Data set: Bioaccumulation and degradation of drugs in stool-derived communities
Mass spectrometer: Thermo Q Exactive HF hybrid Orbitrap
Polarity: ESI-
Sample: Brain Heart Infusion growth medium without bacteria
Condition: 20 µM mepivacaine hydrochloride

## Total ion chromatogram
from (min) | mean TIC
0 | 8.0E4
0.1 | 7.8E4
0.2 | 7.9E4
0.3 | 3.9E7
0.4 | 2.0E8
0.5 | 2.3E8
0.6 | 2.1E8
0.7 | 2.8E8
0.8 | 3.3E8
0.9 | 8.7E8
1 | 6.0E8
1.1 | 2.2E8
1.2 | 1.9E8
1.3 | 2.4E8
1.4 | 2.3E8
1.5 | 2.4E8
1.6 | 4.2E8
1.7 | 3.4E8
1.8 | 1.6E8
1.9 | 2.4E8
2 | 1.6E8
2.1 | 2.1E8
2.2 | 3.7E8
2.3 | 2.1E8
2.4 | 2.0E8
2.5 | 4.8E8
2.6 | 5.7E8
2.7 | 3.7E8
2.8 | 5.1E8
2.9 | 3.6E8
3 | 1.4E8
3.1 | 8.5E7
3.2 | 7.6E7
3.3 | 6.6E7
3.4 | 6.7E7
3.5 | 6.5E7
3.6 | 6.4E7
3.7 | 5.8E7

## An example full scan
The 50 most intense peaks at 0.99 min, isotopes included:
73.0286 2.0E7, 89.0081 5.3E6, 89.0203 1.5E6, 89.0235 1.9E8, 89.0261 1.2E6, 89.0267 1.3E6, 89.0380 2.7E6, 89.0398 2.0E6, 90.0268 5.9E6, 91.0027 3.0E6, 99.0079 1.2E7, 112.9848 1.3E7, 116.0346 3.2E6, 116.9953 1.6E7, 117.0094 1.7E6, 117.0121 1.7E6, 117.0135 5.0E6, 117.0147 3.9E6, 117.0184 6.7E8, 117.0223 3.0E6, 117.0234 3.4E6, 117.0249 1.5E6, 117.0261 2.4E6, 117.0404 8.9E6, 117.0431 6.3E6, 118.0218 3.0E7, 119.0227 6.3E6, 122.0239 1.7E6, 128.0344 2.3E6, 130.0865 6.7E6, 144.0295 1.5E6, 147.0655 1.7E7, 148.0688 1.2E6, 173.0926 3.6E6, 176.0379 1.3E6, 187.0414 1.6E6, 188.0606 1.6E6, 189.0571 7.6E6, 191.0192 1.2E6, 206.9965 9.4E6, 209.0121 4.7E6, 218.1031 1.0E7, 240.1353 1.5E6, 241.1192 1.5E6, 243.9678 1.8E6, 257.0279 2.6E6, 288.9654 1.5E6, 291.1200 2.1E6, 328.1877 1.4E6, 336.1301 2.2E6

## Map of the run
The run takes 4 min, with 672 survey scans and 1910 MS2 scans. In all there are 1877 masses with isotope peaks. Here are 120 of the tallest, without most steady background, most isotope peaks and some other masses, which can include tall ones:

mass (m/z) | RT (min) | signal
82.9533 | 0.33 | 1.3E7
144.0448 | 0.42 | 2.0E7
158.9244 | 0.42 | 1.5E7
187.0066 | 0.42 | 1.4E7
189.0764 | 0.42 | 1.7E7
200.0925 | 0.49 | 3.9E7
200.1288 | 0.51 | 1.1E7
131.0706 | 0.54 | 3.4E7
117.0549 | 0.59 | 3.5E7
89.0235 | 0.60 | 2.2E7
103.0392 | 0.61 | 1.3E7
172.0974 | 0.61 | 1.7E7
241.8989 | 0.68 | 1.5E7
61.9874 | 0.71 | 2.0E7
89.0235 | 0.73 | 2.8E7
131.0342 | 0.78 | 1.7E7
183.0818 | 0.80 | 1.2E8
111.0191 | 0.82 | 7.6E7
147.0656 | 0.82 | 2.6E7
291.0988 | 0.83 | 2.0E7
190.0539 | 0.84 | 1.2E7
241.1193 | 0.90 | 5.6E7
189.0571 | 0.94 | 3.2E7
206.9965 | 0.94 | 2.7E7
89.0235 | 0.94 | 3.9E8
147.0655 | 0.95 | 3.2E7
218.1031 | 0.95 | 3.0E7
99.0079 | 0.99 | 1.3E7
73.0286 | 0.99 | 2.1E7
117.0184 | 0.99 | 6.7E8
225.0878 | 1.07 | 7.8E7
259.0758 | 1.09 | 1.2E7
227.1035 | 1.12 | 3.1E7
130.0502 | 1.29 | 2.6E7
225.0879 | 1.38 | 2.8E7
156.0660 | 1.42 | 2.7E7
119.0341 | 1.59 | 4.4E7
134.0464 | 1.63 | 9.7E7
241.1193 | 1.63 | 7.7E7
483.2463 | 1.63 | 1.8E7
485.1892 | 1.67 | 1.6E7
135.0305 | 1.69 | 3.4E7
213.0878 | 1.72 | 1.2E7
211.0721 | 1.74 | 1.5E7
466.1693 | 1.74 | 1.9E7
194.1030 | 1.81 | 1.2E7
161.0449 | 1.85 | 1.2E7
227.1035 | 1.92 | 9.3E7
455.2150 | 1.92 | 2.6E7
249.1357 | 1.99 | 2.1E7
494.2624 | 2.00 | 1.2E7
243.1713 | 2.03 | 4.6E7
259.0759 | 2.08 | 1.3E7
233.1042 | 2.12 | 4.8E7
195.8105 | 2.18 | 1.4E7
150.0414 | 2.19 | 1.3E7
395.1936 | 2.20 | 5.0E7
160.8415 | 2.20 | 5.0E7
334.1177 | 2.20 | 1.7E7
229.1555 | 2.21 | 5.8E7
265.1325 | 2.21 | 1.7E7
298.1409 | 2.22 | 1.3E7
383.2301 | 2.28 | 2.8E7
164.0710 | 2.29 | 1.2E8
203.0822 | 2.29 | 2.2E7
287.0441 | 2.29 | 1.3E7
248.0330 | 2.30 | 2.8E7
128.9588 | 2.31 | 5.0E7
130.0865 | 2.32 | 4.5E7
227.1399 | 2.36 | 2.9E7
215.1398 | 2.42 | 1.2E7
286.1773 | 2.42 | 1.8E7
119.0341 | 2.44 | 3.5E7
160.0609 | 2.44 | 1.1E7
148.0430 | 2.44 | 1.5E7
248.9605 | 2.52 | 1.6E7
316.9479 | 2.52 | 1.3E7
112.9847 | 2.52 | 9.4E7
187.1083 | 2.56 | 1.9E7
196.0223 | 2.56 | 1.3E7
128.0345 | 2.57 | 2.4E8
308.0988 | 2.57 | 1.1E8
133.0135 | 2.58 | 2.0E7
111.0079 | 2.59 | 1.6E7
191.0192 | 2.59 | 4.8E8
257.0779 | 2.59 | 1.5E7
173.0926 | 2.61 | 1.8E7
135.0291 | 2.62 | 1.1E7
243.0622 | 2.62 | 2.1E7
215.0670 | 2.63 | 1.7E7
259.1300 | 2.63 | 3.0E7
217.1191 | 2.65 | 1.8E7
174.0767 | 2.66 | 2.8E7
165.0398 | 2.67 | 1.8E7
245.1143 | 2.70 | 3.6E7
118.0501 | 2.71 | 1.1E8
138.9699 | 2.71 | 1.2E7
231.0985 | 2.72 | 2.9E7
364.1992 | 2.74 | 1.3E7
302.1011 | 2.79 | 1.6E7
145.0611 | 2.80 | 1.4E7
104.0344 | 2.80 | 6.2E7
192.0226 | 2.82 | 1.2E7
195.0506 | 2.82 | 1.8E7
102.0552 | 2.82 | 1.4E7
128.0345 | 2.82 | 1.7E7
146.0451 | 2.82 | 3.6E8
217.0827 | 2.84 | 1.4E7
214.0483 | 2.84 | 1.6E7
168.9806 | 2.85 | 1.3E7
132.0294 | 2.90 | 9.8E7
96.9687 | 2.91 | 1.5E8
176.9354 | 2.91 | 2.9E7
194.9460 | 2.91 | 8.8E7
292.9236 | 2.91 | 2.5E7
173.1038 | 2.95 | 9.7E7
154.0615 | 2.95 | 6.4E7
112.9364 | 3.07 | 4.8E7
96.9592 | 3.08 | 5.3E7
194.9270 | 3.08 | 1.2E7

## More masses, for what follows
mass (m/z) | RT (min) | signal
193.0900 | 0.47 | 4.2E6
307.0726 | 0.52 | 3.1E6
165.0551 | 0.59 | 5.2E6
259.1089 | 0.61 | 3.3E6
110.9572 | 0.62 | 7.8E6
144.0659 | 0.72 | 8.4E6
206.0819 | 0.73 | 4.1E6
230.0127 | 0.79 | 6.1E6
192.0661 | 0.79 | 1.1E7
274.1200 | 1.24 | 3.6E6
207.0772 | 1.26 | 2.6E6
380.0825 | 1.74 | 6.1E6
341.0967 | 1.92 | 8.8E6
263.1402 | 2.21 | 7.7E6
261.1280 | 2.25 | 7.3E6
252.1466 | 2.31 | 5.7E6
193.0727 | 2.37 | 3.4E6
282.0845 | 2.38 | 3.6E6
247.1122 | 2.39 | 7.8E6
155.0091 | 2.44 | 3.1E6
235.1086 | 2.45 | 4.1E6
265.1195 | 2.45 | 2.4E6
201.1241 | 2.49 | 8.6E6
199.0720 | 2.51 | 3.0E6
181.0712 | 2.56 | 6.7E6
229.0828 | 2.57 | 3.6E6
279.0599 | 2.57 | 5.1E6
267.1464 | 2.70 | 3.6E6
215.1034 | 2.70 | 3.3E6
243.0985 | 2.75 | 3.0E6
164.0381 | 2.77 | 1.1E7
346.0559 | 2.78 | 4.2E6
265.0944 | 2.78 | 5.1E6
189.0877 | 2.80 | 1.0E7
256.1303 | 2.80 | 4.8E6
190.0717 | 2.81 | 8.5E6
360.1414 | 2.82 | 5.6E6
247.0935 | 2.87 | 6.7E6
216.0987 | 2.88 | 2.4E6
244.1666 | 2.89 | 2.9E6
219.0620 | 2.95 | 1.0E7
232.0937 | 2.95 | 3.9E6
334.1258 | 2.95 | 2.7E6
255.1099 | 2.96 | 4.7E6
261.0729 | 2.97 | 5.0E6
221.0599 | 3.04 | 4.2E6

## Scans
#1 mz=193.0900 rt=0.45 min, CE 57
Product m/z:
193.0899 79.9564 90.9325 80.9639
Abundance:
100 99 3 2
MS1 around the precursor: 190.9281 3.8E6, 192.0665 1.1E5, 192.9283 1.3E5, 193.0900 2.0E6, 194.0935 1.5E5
Tentatively octane-1-sulfonic acid, CCCCCCCCS(=O)(=O)O (C8H18O3S, [M-H]-).
Ranked candidates for C8H18O3S [M-H]-:
octane-1-sulfonic acid, CCCCCCCCS(=O)(=O)O (0.66)
not listed (0.34)

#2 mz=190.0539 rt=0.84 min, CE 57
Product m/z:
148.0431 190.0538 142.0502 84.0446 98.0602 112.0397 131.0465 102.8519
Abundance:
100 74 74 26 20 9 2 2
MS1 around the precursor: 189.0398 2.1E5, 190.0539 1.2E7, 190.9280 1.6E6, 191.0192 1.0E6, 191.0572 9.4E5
[M-H]- of N-acetyl-dl-methionine (C7H13NO3S); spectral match. CSCCC(N=C(C)O)C(=O)O.
Fragment ions:
m/z 190.0538 C7H12NO3S- precursor
m/z 148.0431 C5H10NO2S- (loss of C2H2O)
m/z 142.0502 C6H8NO3- (loss of CH4S)
m/z 112.0397 C5H6NO2- (loss of C2H6OS)
m/z 98.0602 C5H8NO- (loss of C2H4O2S)
m/z 84.0446 C4H6NO-

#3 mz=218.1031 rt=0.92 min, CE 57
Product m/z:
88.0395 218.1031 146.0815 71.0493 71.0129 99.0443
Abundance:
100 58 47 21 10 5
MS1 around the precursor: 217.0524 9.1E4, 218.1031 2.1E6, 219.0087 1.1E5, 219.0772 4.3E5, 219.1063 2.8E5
C9H17NO5, seen as [M-H]-. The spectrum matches pantothenic acid, CC(C)(CO)C(O)C(=O)NCCC(=O)O (MSI level 2).
Fragment ions:
m/z 218.1031 C9H16NO5- precursor
m/z 146.0815 C6H12NO3- (loss of C3H4O2)
m/z 99.0443 C5H7O2-
m/z 88.0395 C3H6NO2-
m/z 71.0493 C4H7O-
m/z 71.0129 C3H3O2-

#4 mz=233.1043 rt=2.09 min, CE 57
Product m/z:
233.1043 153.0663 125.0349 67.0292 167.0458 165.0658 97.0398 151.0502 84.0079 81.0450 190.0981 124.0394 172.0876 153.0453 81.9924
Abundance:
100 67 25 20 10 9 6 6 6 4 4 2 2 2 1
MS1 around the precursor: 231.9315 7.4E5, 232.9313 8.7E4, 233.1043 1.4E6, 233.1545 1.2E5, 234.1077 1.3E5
Level 2: Cyclo(his-pro) | C11H14N4O2 | [M-H]- | O=C1NC(Cc2cnc[nH]2)C(=O)N2CCCC12.
Fragment ions:
m/z 233.1043 C11H13N4O2- precursor
m/z 190.0981 C10H12N3O- (loss of HNCO)
m/z 165.0658 C8H9N2O2- (loss of C3H4N2)
m/z 153.0663 C7H9N2O2- (loss of C4H4N2)
m/z 151.0502 C7H7N2O2- (loss of C4H6N2)
m/z 125.0349 C5H5N2O2-
m/z 97.0398 C4H5N2O-
m/z 84.0079 C3H2NO2-
m/z 81.0450 C4H5N2-
m/z 67.0292 C3H3N2-

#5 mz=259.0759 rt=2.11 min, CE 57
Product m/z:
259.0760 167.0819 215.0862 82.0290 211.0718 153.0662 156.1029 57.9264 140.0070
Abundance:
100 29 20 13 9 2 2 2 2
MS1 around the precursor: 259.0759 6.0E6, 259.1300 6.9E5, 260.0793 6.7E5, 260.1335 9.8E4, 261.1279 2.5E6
[M-H]- of C10H16N2O4S; probably PyroGlu-Met, CSCCC(NC(=O)C1CCC(=O)N1)C(=O)O or a near isomer.
Fragment ions:
m/z 259.0760 C10H15N2O4S- precursor
m/z 215.0862 C9H15N2O2S- (loss of CO2)
m/z 211.0718 C9H11N2O4- (loss of CH4S)
m/z 167.0819 C8H11N2O2- (loss of C2H4O2S)
m/z 156.1029 C8H14NO2-
m/z 153.0662 C7H9N2O2-
m/z 82.0290 C4H4NO-

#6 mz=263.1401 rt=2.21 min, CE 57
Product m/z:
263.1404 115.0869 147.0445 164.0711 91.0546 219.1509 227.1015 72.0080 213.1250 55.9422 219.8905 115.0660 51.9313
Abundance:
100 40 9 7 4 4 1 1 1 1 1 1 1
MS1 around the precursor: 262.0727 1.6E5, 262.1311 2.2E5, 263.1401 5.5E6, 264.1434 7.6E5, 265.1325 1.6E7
Level 2: Valylphenylalanine | C14H20N2O3 | [M-H]- | CC(C)C(N)C(=O)NC(Cc1ccccc1)C(=O)O.
Fragment ions:
m/z 263.1404 C14H19N2O3- precursor
m/z 219.1509 C13H19N2O- (loss of CO2)
m/z 164.0711 C9H10NO2- (loss of C5H9NO)
m/z 147.0445 C9H7O2-
m/z 115.0869 C5H11N2O-
m/z 91.0546 C7H7-

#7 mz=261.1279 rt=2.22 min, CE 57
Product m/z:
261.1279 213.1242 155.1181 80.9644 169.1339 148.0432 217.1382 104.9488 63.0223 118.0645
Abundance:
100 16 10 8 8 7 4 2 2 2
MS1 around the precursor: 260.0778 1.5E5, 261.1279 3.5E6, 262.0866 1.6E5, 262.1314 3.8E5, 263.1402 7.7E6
Tentatively Leu-met, CSCCC(NC(=O)C(N)CC(C)C)C(=O)O or a related isomer (C11H22N2O3S, [M-H]-).
Ranked candidates for C11H22N2O3S [M-H]-:
H-Ile-Met-OH, CCC(C)C(N)C(=O)NC(CCSC)C(=O)O (0.18)
Leu-met, CSCCC(NC(=O)C(N)CC(C)C)C(=O)O (0.18)
not listed (0.64)
Fragment ions:
m/z 261.1279 C11H21N2O3S- precursor
m/z 217.1382 C10H21N2OS- (loss of CO2)
m/z 213.1242 C10H17N2O3- (loss of CH4S)
m/z 169.1339 C9H17N2O- (loss of C2H4O2S)
m/z 155.1181 C8H15N2O-
m/z 148.0432 C5H10NO2S-
m/z 118.0645 C8H8N-
m/z 80.9644 HO3S-
m/z 63.0223 C5H3-

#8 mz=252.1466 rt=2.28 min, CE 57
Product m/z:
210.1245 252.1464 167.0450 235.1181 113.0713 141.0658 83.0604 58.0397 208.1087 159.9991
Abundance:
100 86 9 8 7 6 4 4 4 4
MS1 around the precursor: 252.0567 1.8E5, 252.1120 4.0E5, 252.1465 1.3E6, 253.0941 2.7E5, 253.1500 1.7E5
Tentatively Verpacamide A, NC(N)=NCCCC1NC(=O)C2CCCN2C1=O or a related isomer (C11H19N5O2, [M-H]-). Class: Carboxylic acids and derivatives.
Fragment ions:
m/z 252.1464 C11H18N5O2- precursor
m/z 235.1181 C11H15N4O2- (loss of NH3)
m/z 210.1245 C10H16N3O2- (loss of CH2N2)
m/z 208.1087 C10H14N3O2- (loss of CH4N2)
m/z 141.0658 C6H9N2O2-
m/z 113.0713 C5H9N2O-
m/z 83.0604 C4H7N2-

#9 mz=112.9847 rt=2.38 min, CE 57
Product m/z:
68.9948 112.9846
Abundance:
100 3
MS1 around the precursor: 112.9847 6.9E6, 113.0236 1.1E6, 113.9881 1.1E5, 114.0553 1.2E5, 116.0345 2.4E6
Likely Trifluoroacetic acid, O=C(O)C(F)(F)F (C2HF3O2, [M-H]-). Class: Carboxylic acids and derivatives.
Ranked candidates for C2HF3O2 [M-H]-:
Trifluoroacetic acid, O=C(O)C(F)(F)F (0.82)
not listed (0.18)
Fragment ions:
m/z 112.9846 C2F3O2- precursor
m/z 68.9948 CF3- (loss of CO2)

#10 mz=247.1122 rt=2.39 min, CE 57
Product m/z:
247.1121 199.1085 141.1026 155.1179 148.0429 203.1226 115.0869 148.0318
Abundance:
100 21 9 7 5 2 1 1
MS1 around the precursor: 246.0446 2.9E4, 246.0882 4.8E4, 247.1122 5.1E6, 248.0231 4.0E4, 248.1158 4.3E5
[M-H]- of C10H20N2O3S; probably CSCCC(NC(=O)C(N)C(C)C)C(=O)O or a near isomer.
Fragment ions:
m/z 247.1121 C10H19N2O3S- precursor
m/z 203.1226 C9H19N2OS- (loss of CO2)
m/z 199.1085 C9H15N2O3- (loss of CH4S)
m/z 155.1179 C8H15N2O- (loss of C2H4O2S)
m/z 148.0429 C5H10NO2S- (loss of C5H9NO)
m/z 141.1026 C7H13N2O-
m/z 115.0869 C5H11N2O-

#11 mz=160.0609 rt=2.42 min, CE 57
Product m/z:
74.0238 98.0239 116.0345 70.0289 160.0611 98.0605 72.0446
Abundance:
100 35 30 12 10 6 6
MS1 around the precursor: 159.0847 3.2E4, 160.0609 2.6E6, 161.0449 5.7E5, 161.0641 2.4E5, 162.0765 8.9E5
C6H11NO4, [M-H]-, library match (level 2). SMILES CC(=O)NC(C(=O)O)C(C)O.
Fragment ions:
m/z 160.0611 C6H10NO4- precursor
m/z 116.0345 C4H6NO3- (loss of C2H4O)
m/z 98.0239 C4H4NO2- (loss of C2H6O2)
m/z 74.0238 C2H4NO2- glycinate
m/z 72.0446 C3H6NO- (loss of C3H4O3)
m/z 70.0289 C3H4NO- (loss of C3H6O3)

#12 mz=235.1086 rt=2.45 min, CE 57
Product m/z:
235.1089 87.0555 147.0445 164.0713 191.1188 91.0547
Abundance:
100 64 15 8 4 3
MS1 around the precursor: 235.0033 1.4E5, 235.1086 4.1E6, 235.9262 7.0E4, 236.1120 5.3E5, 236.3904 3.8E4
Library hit: Ala-phe; C12H16N2O3; [M-H]-; CC(N)C(=O)NC(Cc1ccccc1)C(=O)O.
Fragment ions:
m/z 235.1089 C12H15N2O3- precursor
m/z 191.1188 C11H15N2O- (loss of CO2)
m/z 164.0713 C9H10NO2- (loss of C3H5NO)
m/z 147.0445 C9H7O2- (loss of C3H8N2O)
m/z 91.0547 C7H7-
m/z 87.0555 C3H7N2O-

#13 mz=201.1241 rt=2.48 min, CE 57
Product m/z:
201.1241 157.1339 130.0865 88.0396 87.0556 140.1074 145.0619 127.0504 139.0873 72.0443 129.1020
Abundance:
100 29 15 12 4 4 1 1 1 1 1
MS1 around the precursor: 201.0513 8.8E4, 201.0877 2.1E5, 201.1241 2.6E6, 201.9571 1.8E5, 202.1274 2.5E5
[M-H]- of C9H18N2O3; probably Ala-Leu, CC(C)CC(NC(=O)C(C)N)C(=O)O or a near isomer. Class: Carboxylic acids and derivatives.
Fragment ions:
m/z 201.1241 C9H17N2O3- precursor
m/z 157.1339 C8H17N2O- (loss of CO2)
m/z 145.0619 C5H9N2O3- (loss of C4H8)
m/z 140.1074 C8H14NO- (loss of CH3NO2)
m/z 139.0873 C7H11N2O- (loss of C2H6O2)
m/z 130.0865 C6H12NO2- (loss of C3H5NO)
m/z 127.0504 C5H7N2O2- (loss of C4H10O)
m/z 88.0396 C3H6NO2-
m/z 87.0556 C3H7N2O-

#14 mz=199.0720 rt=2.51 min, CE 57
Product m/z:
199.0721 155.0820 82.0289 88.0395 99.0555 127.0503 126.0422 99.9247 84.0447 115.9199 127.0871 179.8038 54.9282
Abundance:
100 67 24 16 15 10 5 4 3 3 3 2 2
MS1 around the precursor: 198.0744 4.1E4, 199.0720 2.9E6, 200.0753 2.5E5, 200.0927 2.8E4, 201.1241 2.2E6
[M-H]- of C8H12N2O4; probably 2-[[(2S)-5-oxopyrrolidine-2-carbonyl]amino]propanoic acid, CC(NC(=O)C1CCC(=O)N1)C(=O)O or a near isomer.
Fragment ions:
m/z 199.0721 C8H11N2O4- precursor
m/z 155.0820 C7H11N2O2- (loss of CO2)
m/z 127.0503 C5H7N2O2- (loss of C3H4O2)
m/z 99.0555 C4H7N2O-
m/z 88.0395 C3H6NO2-
m/z 84.0447 C4H6NO-
m/z 82.0289 C4H4NO-

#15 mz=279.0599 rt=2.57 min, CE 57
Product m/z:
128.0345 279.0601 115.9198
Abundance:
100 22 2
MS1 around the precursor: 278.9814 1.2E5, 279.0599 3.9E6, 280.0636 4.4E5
Tentatively PyroGlu-Glu, O=C(O)CCC(NC(=O)C1CCC(=O)N1)C(=O)O or a related isomer (C10H14N2O6, [M+Na-2H]-). This ion alone may not settle the call.
Fragment ions:
m/z 279.0601 C10H12N2NaO6- precursor
m/z 128.0345 C5H6NO3-

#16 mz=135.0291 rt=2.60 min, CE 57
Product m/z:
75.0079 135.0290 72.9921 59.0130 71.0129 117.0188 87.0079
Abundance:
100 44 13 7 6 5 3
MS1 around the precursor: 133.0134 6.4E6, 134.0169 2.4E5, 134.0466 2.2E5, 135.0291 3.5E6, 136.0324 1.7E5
[M-H]- of Threonic acid (C4H8O5); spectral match. O=C(O)C(O)C(O)CO.
Fragment ions:
m/z 135.0290 C4H7O5- precursor
m/z 117.0188 C4H5O4- (loss of H2O)
m/z 87.0079 C3H3O3- (loss of CH4O2)
m/z 75.0079 C2H3O3- (loss of C2H4O2)
m/z 72.9921 C2HO3- (loss of C2H6O2)
m/z 71.0129 C3H3O2- (loss of CH2O2 + H2O)
m/z 59.0130 C2H3O2- acetate or sugar cross-ring ion

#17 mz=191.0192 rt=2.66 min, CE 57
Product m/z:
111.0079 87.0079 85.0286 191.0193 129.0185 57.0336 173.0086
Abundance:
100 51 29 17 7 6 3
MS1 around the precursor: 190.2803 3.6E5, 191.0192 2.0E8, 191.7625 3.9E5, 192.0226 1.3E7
[M-H]- of Citric acid (C6H8O7); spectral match. O=C(O)CC(O)(CC(=O)O)C(=O)O.
Fragment ions:
m/z 191.0193 C6H7O7- precursor
m/z 173.0086 C6H5O6- (loss of H2O)
m/z 129.0185 C5H5O4- (loss of CH2O3)
m/z 111.0079 C5H3O3- (loss of CH4O4)
m/z 87.0079 C3H3O3-
m/z 85.0286 C4H5O2-
m/z 57.0336 C3H5O-

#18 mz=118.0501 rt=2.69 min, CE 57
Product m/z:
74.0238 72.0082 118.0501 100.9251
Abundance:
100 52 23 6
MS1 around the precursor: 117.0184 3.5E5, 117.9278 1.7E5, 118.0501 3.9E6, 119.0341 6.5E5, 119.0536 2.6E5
threonine, CC(O)C(N)C(=O)O; C4H9NO3, [M-H]-. No standard was run. Class: Carboxylic acids and derivatives.
Ranked candidates for C4H9NO3 [M-H]-:
threonine, CC(O)C(N)C(=O)O (0.93)
not listed (0.07)
Fragment ions:
m/z 118.0501 C4H8NO3- precursor
m/z 74.0238 C2H4NO2- glycinate
m/z 72.0082 C2H2NO2- (loss of C2H6O)

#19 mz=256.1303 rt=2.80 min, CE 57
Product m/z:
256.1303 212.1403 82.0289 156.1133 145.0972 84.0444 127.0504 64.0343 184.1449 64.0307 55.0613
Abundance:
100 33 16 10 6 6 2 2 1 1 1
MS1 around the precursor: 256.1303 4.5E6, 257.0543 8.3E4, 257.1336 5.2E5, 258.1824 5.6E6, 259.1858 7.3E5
[M-H]- of C11H19N3O4; probably PyroGlu-Lys, NCCCCC(NC(=O)C1CCC(=O)N1)C(=O)O or a near isomer.
Fragment ions:
m/z 256.1303 C11H18N3O4- precursor
m/z 212.1403 C10H18N3O2- (loss of CO2)
m/z 184.1449 C9H18N3O- (loss of C2O3)
m/z 156.1133 C7H14N3O-
m/z 145.0972 C6H13N2O2-
m/z 127.0504 C5H7N2O2-
m/z 84.0444 C4H6NO-
m/z 82.0289 C4H4NO-

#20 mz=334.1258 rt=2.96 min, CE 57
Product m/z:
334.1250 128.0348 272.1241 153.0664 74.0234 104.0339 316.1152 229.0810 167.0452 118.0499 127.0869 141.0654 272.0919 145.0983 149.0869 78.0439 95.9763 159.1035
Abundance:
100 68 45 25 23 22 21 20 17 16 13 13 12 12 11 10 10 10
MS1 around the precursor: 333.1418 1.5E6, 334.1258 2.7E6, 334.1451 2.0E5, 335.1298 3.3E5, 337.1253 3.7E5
Tentatively Thr-Glu-Ser, CC(O)C(N)C(=O)NC(CCC(=O)O)C(=O)NC(CO)C(=O)O or a related isomer (C12H21N3O8, [M-H]-). Class: Polypeptides.
Fragment ions:
m/z 334.1250 C12H20N3O8- precursor
m/z 316.1152 C12H18N3O7- (loss of H2O)
m/z 272.1241 C11H18N3O5- (loss of CH2O3)
m/z 229.0810 C9H13N2O5-
m/z 167.0452 C7H7N2O3-
m/z 153.0664 C7H9N2O2-
m/z 145.0983 C6H13N2O2-
m/z 141.0654 C6H9N2O2-
m/z 128.0348 C5H6NO3-
m/z 127.0869 C6H11N2O-
m/z 118.0499 C4H8NO3-
m/z 104.0339 C3H6NO3-
m/z 74.0234 C2H4NO2-

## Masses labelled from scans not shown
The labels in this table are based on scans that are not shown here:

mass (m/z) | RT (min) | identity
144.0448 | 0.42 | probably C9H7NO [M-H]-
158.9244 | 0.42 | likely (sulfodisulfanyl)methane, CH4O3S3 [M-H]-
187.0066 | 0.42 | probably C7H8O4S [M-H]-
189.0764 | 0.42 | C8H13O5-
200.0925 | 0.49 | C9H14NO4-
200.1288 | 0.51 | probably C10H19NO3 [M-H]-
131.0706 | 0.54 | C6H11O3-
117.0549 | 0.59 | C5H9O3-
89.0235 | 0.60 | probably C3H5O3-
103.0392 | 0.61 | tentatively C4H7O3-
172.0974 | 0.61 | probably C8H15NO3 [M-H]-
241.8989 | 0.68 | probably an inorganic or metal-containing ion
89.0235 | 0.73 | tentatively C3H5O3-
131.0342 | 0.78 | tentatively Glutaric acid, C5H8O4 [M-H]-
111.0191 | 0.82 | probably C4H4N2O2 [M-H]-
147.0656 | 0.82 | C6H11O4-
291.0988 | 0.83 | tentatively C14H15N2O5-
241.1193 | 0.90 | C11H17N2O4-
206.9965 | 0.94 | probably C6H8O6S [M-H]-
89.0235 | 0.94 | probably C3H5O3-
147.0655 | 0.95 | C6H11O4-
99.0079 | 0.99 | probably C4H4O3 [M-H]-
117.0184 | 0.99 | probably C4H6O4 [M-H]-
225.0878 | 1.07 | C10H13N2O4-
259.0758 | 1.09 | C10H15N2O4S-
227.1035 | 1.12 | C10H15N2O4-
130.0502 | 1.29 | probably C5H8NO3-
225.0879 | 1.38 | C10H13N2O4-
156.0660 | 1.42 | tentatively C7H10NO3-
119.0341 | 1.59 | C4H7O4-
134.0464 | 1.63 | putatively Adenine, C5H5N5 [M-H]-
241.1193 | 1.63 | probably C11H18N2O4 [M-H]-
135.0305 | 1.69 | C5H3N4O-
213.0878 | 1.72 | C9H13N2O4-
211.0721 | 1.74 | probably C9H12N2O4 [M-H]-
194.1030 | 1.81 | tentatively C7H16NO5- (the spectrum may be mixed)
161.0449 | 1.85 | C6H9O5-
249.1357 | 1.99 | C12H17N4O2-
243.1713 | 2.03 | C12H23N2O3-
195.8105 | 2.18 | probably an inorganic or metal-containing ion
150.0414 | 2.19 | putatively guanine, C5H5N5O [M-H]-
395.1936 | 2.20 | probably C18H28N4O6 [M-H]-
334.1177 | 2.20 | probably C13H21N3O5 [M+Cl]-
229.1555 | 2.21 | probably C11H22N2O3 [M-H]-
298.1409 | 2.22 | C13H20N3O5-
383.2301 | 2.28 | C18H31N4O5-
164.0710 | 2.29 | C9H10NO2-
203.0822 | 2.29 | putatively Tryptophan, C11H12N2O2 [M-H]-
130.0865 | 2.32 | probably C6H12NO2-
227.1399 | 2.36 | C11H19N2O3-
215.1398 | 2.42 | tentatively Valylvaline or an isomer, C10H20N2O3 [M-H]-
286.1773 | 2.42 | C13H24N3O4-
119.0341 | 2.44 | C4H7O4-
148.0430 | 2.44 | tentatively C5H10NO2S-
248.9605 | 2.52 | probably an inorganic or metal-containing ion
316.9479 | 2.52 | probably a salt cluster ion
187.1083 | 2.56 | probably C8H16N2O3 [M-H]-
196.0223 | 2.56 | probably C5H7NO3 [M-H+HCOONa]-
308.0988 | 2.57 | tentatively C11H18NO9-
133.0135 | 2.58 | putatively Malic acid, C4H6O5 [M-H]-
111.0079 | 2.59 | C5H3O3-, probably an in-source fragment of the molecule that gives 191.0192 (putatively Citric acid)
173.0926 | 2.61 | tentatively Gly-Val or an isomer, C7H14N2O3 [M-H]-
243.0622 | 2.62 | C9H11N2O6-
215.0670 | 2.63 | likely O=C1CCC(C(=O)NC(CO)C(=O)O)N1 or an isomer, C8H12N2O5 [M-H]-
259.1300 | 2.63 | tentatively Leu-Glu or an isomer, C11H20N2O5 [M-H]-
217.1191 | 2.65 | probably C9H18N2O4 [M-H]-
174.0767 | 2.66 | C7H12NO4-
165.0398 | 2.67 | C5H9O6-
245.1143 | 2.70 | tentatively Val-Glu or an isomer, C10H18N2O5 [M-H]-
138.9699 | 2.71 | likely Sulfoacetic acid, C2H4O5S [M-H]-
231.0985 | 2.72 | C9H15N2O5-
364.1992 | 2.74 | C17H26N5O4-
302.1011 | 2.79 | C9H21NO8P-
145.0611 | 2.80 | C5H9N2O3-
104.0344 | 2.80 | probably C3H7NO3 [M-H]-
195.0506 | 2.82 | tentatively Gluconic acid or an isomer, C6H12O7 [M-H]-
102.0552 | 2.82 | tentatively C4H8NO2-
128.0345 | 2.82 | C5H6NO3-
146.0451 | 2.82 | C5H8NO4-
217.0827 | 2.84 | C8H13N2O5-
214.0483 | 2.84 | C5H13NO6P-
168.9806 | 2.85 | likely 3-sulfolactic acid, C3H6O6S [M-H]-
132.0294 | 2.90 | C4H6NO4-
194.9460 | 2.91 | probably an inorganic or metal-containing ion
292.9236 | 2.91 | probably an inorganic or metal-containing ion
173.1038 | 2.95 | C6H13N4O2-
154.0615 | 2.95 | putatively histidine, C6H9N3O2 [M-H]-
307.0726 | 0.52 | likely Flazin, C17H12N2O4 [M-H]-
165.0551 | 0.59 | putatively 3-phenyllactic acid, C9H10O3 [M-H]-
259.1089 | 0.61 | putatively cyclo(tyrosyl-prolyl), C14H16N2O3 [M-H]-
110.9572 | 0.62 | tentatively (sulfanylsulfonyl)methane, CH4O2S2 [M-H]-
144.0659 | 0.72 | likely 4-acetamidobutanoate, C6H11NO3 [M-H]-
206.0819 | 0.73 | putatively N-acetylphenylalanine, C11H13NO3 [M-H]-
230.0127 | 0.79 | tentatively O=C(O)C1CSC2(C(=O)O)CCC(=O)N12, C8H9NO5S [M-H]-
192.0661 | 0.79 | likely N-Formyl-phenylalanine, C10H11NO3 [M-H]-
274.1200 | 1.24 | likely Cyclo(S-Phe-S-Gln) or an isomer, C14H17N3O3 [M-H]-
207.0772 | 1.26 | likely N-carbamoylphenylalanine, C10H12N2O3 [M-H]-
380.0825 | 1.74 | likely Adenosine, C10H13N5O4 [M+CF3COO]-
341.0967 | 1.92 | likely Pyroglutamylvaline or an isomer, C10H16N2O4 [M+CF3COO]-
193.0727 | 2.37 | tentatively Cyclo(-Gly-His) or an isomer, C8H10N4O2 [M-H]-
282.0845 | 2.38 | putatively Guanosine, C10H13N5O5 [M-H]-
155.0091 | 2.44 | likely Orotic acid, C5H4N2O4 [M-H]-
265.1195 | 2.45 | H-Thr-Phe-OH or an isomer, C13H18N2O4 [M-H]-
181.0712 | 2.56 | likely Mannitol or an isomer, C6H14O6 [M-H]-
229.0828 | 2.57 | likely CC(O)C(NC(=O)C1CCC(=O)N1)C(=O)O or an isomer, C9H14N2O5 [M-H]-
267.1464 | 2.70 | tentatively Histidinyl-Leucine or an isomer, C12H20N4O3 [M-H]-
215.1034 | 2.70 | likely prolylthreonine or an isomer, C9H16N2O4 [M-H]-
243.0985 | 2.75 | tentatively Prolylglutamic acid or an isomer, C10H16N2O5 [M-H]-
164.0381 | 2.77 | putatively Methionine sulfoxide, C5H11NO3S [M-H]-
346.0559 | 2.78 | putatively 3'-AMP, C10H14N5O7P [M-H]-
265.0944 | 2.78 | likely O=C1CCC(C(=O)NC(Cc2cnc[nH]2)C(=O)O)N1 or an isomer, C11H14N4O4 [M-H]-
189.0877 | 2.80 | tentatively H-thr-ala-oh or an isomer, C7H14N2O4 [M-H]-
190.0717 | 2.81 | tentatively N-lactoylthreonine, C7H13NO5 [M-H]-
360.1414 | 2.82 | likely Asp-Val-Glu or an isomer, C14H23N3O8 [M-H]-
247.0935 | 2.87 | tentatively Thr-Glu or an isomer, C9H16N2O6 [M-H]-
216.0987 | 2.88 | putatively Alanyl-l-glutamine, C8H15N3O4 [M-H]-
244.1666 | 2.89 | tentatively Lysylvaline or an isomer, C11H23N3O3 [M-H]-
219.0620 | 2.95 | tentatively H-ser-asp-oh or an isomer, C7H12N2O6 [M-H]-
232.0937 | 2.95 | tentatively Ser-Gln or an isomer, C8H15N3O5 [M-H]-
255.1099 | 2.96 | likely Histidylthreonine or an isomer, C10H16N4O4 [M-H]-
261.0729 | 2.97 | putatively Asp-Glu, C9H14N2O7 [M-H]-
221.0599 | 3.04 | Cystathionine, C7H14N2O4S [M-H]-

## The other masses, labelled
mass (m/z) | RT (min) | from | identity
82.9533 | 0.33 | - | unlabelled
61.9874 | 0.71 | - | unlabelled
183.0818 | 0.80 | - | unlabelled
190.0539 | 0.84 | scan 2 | putatively N-acetyl-dl-methionine, C7H13NO3S [M-H]-
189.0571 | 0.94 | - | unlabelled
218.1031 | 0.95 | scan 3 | putatively pantothenic acid, C9H17NO5 [M-H]-
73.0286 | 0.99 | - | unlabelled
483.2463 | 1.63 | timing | probably [2M-H]- of the molecule that gives 241.1193 (C11H18N2O4)
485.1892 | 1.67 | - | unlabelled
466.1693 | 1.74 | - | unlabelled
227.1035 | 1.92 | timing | probably [M-H]- of the molecule that gives 341.0967 (likely Pyroglutamylvaline or an isomer)
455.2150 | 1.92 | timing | probably [2M-H]- of the molecule that gives 341.0967 (likely Pyroglutamylvaline or an isomer)
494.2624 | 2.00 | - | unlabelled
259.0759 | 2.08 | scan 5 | likely PyroGlu-Met or an isomer, C10H16N2O4S [M-H]-
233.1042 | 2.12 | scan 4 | putatively Cyclo(his-pro), C11H14N4O2 [M-H]-
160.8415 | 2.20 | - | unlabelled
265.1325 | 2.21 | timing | probably [M+Cl]- of the molecule that gives 229.1555 (C11H22N2O3)
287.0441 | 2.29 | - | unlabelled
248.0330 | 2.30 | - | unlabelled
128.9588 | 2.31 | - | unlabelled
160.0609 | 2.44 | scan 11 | putatively CC(=O)NC(C(=O)O)C(C)O, C6H11NO4 [M-H]-
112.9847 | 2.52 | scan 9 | likely Trifluoroacetic acid, C2HF3O2 [M-H]-, usually a lab contaminant
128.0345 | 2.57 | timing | probably [M-H]- of the molecule that gives 196.0223 (C5H7NO3)
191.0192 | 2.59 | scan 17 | putatively Citric acid, C6H8O7 [M-H]-
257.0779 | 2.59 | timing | probably [M-H]- of the molecule that gives 279.0599 (tentatively PyroGlu-Glu or an isomer)
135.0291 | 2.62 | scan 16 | putatively Threonic acid, C4H8O5 [M-H]-
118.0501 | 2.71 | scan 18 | threonine, C4H9NO3 [M-H]-
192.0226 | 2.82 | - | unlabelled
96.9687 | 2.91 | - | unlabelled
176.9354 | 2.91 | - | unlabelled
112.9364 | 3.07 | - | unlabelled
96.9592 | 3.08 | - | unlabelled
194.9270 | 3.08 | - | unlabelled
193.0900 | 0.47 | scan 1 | tentatively octane-1-sulfonic acid, C8H18O3S [M-H]-, usually a lab contaminant
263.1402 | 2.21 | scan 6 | putatively Valylphenylalanine, C14H20N2O3 [M-H]-
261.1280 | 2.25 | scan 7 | tentatively Leu-met or an isomer, C11H22N2O3S [M-H]-
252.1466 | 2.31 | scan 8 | tentatively Verpacamide A or an isomer, C11H19N5O2 [M-H]-
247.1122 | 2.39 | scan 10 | likely CSCCC(NC(=O)C(N)C(C)C)C(=O)O or an isomer, C10H20N2O3S [M-H]-
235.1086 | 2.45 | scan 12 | putatively Ala-phe, C12H16N2O3 [M-H]-
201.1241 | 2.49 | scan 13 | likely Ala-Leu or an isomer, C9H18N2O3 [M-H]-
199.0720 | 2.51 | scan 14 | likely 2-[[(2S)-5-oxopyrrolidine-2-carbonyl]amino]propanoic acid or an isomer, C8H12N2O4 [M-H]-
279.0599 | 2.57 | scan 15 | tentatively PyroGlu-Glu or an isomer, C10H14N2O6 [M+Na-2H]-
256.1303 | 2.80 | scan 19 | likely PyroGlu-Lys or an isomer, C11H19N3O4 [M-H]-
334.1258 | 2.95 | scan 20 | tentatively Thr-Glu-Ser or an isomer, C12H21N3O8 [M-H]-

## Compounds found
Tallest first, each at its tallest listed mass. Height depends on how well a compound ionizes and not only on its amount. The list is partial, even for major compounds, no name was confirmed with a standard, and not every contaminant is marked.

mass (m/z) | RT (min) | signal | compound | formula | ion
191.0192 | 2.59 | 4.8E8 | putatively Citric acid | C6H8O7 | [M-H]-
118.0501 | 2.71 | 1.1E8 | threonine | C4H9NO3 | [M-H]-
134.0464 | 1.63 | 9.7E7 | putatively Adenine | C5H5N5 | [M-H]-
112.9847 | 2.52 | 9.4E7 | likely Trifluoroacetic acid, usually a lab contaminant | C2HF3O2 | [M-H]-
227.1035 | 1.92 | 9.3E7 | likely Pyroglutamylvaline or an isomer | C10H16N2O4 | probably [M-H]-
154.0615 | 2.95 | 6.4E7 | putatively histidine | C6H9N3O2 | [M-H]-
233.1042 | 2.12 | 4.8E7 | putatively Cyclo(his-pro) | C11H14N4O2 | [M-H]-
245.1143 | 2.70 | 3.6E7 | tentatively Val-Glu or an isomer | C10H18N2O5 | [M-H]-
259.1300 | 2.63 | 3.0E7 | tentatively Leu-Glu or an isomer | C11H20N2O5 | [M-H]-
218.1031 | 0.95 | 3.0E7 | putatively pantothenic acid | C9H17NO5 | [M-H]-
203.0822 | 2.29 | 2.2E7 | putatively Tryptophan | C11H12N2O2 | [M-H]-
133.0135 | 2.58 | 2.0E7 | putatively Malic acid | C4H6O5 | [M-H]-
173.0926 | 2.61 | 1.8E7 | tentatively Gly-Val or an isomer | C7H14N2O3 | [M-H]-
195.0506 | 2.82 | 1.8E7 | tentatively Gluconic acid or an isomer | C6H12O7 | [M-H]-
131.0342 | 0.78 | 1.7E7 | tentatively Glutaric acid | C5H8O4 | [M-H]-
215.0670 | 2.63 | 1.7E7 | likely O=C1CCC(C(=O)NC(CO)C(=O)O)N1 or an isomer | C8H12N2O5 | [M-H]-
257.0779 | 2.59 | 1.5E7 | tentatively PyroGlu-Glu or an isomer | C10H14N2O6 | probably [M-H]-
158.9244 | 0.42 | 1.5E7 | likely (sulfodisulfanyl)methane | CH4O3S3 | [M-H]-
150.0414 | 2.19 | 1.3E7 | putatively guanine | C5H5N5O | [M-H]-
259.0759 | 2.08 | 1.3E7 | likely PyroGlu-Met or an isomer | C10H16N2O4S | [M-H]-
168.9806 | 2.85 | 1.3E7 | likely 3-sulfolactic acid | C3H6O6S | [M-H]-
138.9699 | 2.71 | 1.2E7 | likely Sulfoacetic acid | C2H4O5S | [M-H]-
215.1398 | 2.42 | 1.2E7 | tentatively Valylvaline or an isomer | C10H20N2O3 | [M-H]-
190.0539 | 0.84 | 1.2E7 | putatively N-acetyl-dl-methionine | C7H13NO3S | [M-H]-
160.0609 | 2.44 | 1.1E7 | putatively CC(=O)NC(C(=O)O)C(C)O | C6H11NO4 | [M-H]-
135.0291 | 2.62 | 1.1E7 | putatively Threonic acid | C4H8O5 | [M-H]-
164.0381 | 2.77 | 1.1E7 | putatively Methionine sulfoxide | C5H11NO3S | [M-H]-
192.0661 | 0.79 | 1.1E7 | likely N-Formyl-phenylalanine | C10H11NO3 | [M-H]-
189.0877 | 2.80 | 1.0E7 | tentatively H-thr-ala-oh or an isomer | C7H14N2O4 | [M-H]-
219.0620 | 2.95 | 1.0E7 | tentatively H-ser-asp-oh or an isomer | C7H12N2O6 | [M-H]-
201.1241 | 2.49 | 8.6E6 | likely Ala-Leu or an isomer | C9H18N2O3 | [M-H]-
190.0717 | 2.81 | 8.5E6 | tentatively N-lactoylthreonine | C7H13NO5 | [M-H]-
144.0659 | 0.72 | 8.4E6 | likely 4-acetamidobutanoate | C6H11NO3 | [M-H]-
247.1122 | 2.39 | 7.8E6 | likely CSCCC(NC(=O)C(N)C(C)C)C(=O)O or an isomer | C10H20N2O3S | [M-H]-
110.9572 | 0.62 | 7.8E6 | tentatively (sulfanylsulfonyl)methane | CH4O2S2 | [M-H]-
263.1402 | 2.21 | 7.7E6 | putatively Valylphenylalanine | C14H20N2O3 | [M-H]-
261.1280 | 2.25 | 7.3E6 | tentatively Leu-met or an isomer | C11H22N2O3S | [M-H]-
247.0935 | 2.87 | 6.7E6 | tentatively Thr-Glu or an isomer | C9H16N2O6 | [M-H]-
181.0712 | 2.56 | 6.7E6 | likely Mannitol or an isomer | C6H14O6 | [M-H]-
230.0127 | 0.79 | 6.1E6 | tentatively O=C(O)C1CSC2(C(=O)O)CCC(=O)N12 | C8H9NO5S | [M-H]-
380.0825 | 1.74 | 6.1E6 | likely Adenosine | C10H13N5O4 | [M+CF3COO]-
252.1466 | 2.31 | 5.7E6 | tentatively Verpacamide A or an isomer | C11H19N5O2 | [M-H]-
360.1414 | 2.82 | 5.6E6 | likely Asp-Val-Glu or an isomer | C14H23N3O8 | [M-H]-
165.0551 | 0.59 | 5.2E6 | putatively 3-phenyllactic acid | C9H10O3 | [M-H]-
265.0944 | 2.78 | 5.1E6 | likely O=C1CCC(C(=O)NC(Cc2cnc[nH]2)C(=O)O)N1 or an isomer | C11H14N4O4 | [M-H]-
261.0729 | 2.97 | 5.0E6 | putatively Asp-Glu | C9H14N2O7 | [M-H]-
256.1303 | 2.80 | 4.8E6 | likely PyroGlu-Lys or an isomer | C11H19N3O4 | [M-H]-
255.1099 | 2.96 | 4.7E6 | likely Histidylthreonine or an isomer | C10H16N4O4 | [M-H]-
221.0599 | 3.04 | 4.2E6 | Cystathionine | C7H14N2O4S | [M-H]-
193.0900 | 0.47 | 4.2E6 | tentatively octane-1-sulfonic acid, usually a lab contaminant | C8H18O3S | [M-H]-
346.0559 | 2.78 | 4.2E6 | putatively 3'-AMP | C10H14N5O7P | [M-H]-
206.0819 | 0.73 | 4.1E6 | putatively N-acetylphenylalanine | C11H13NO3 | [M-H]-
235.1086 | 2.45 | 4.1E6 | putatively Ala-phe | C12H16N2O3 | [M-H]-
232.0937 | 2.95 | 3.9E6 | tentatively Ser-Gln or an isomer | C8H15N3O5 | [M-H]-
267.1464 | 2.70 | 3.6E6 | tentatively Histidinyl-Leucine or an isomer | C12H20N4O3 | [M-H]-
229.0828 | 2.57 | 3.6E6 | likely CC(O)C(NC(=O)C1CCC(=O)N1)C(=O)O or an isomer | C9H14N2O5 | [M-H]-
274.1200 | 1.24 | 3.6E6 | likely Cyclo(S-Phe-S-Gln) or an isomer | C14H17N3O3 | [M-H]-
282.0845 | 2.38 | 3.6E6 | putatively Guanosine | C10H13N5O5 | [M-H]-
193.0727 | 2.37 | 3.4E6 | tentatively Cyclo(-Gly-His) or an isomer | C8H10N4O2 | [M-H]-
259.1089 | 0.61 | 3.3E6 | putatively cyclo(tyrosyl-prolyl) | C14H16N2O3 | [M-H]-
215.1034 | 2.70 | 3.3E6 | likely prolylthreonine or an isomer | C9H16N2O4 | [M-H]-
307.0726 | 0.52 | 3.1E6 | likely Flazin | C17H12N2O4 | [M-H]-
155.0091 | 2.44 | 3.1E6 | likely Orotic acid | C5H4N2O4 | [M-H]-
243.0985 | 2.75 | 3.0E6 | tentatively Prolylglutamic acid or an isomer | C10H16N2O5 | [M-H]-
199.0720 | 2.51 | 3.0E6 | likely 2-[[(2S)-5-oxopyrrolidine-2-carbonyl]amino]propanoic acid or an isomer | C8H12N2O4 | [M-H]-
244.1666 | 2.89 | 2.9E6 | tentatively Lysylvaline or an isomer | C11H23N3O3 | [M-H]-
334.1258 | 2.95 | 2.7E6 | tentatively Thr-Glu-Ser or an isomer | C12H21N3O8 | [M-H]-
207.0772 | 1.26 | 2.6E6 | likely N-carbamoylphenylalanine | C10H12N2O3 | [M-H]-
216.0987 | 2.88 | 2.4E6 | putatively Alanyl-l-glutamine | C8H15N3O4 | [M-H]-
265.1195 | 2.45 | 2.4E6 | H-Thr-Phe-OH or an isomer | C13H18N2O4 | [M-H]-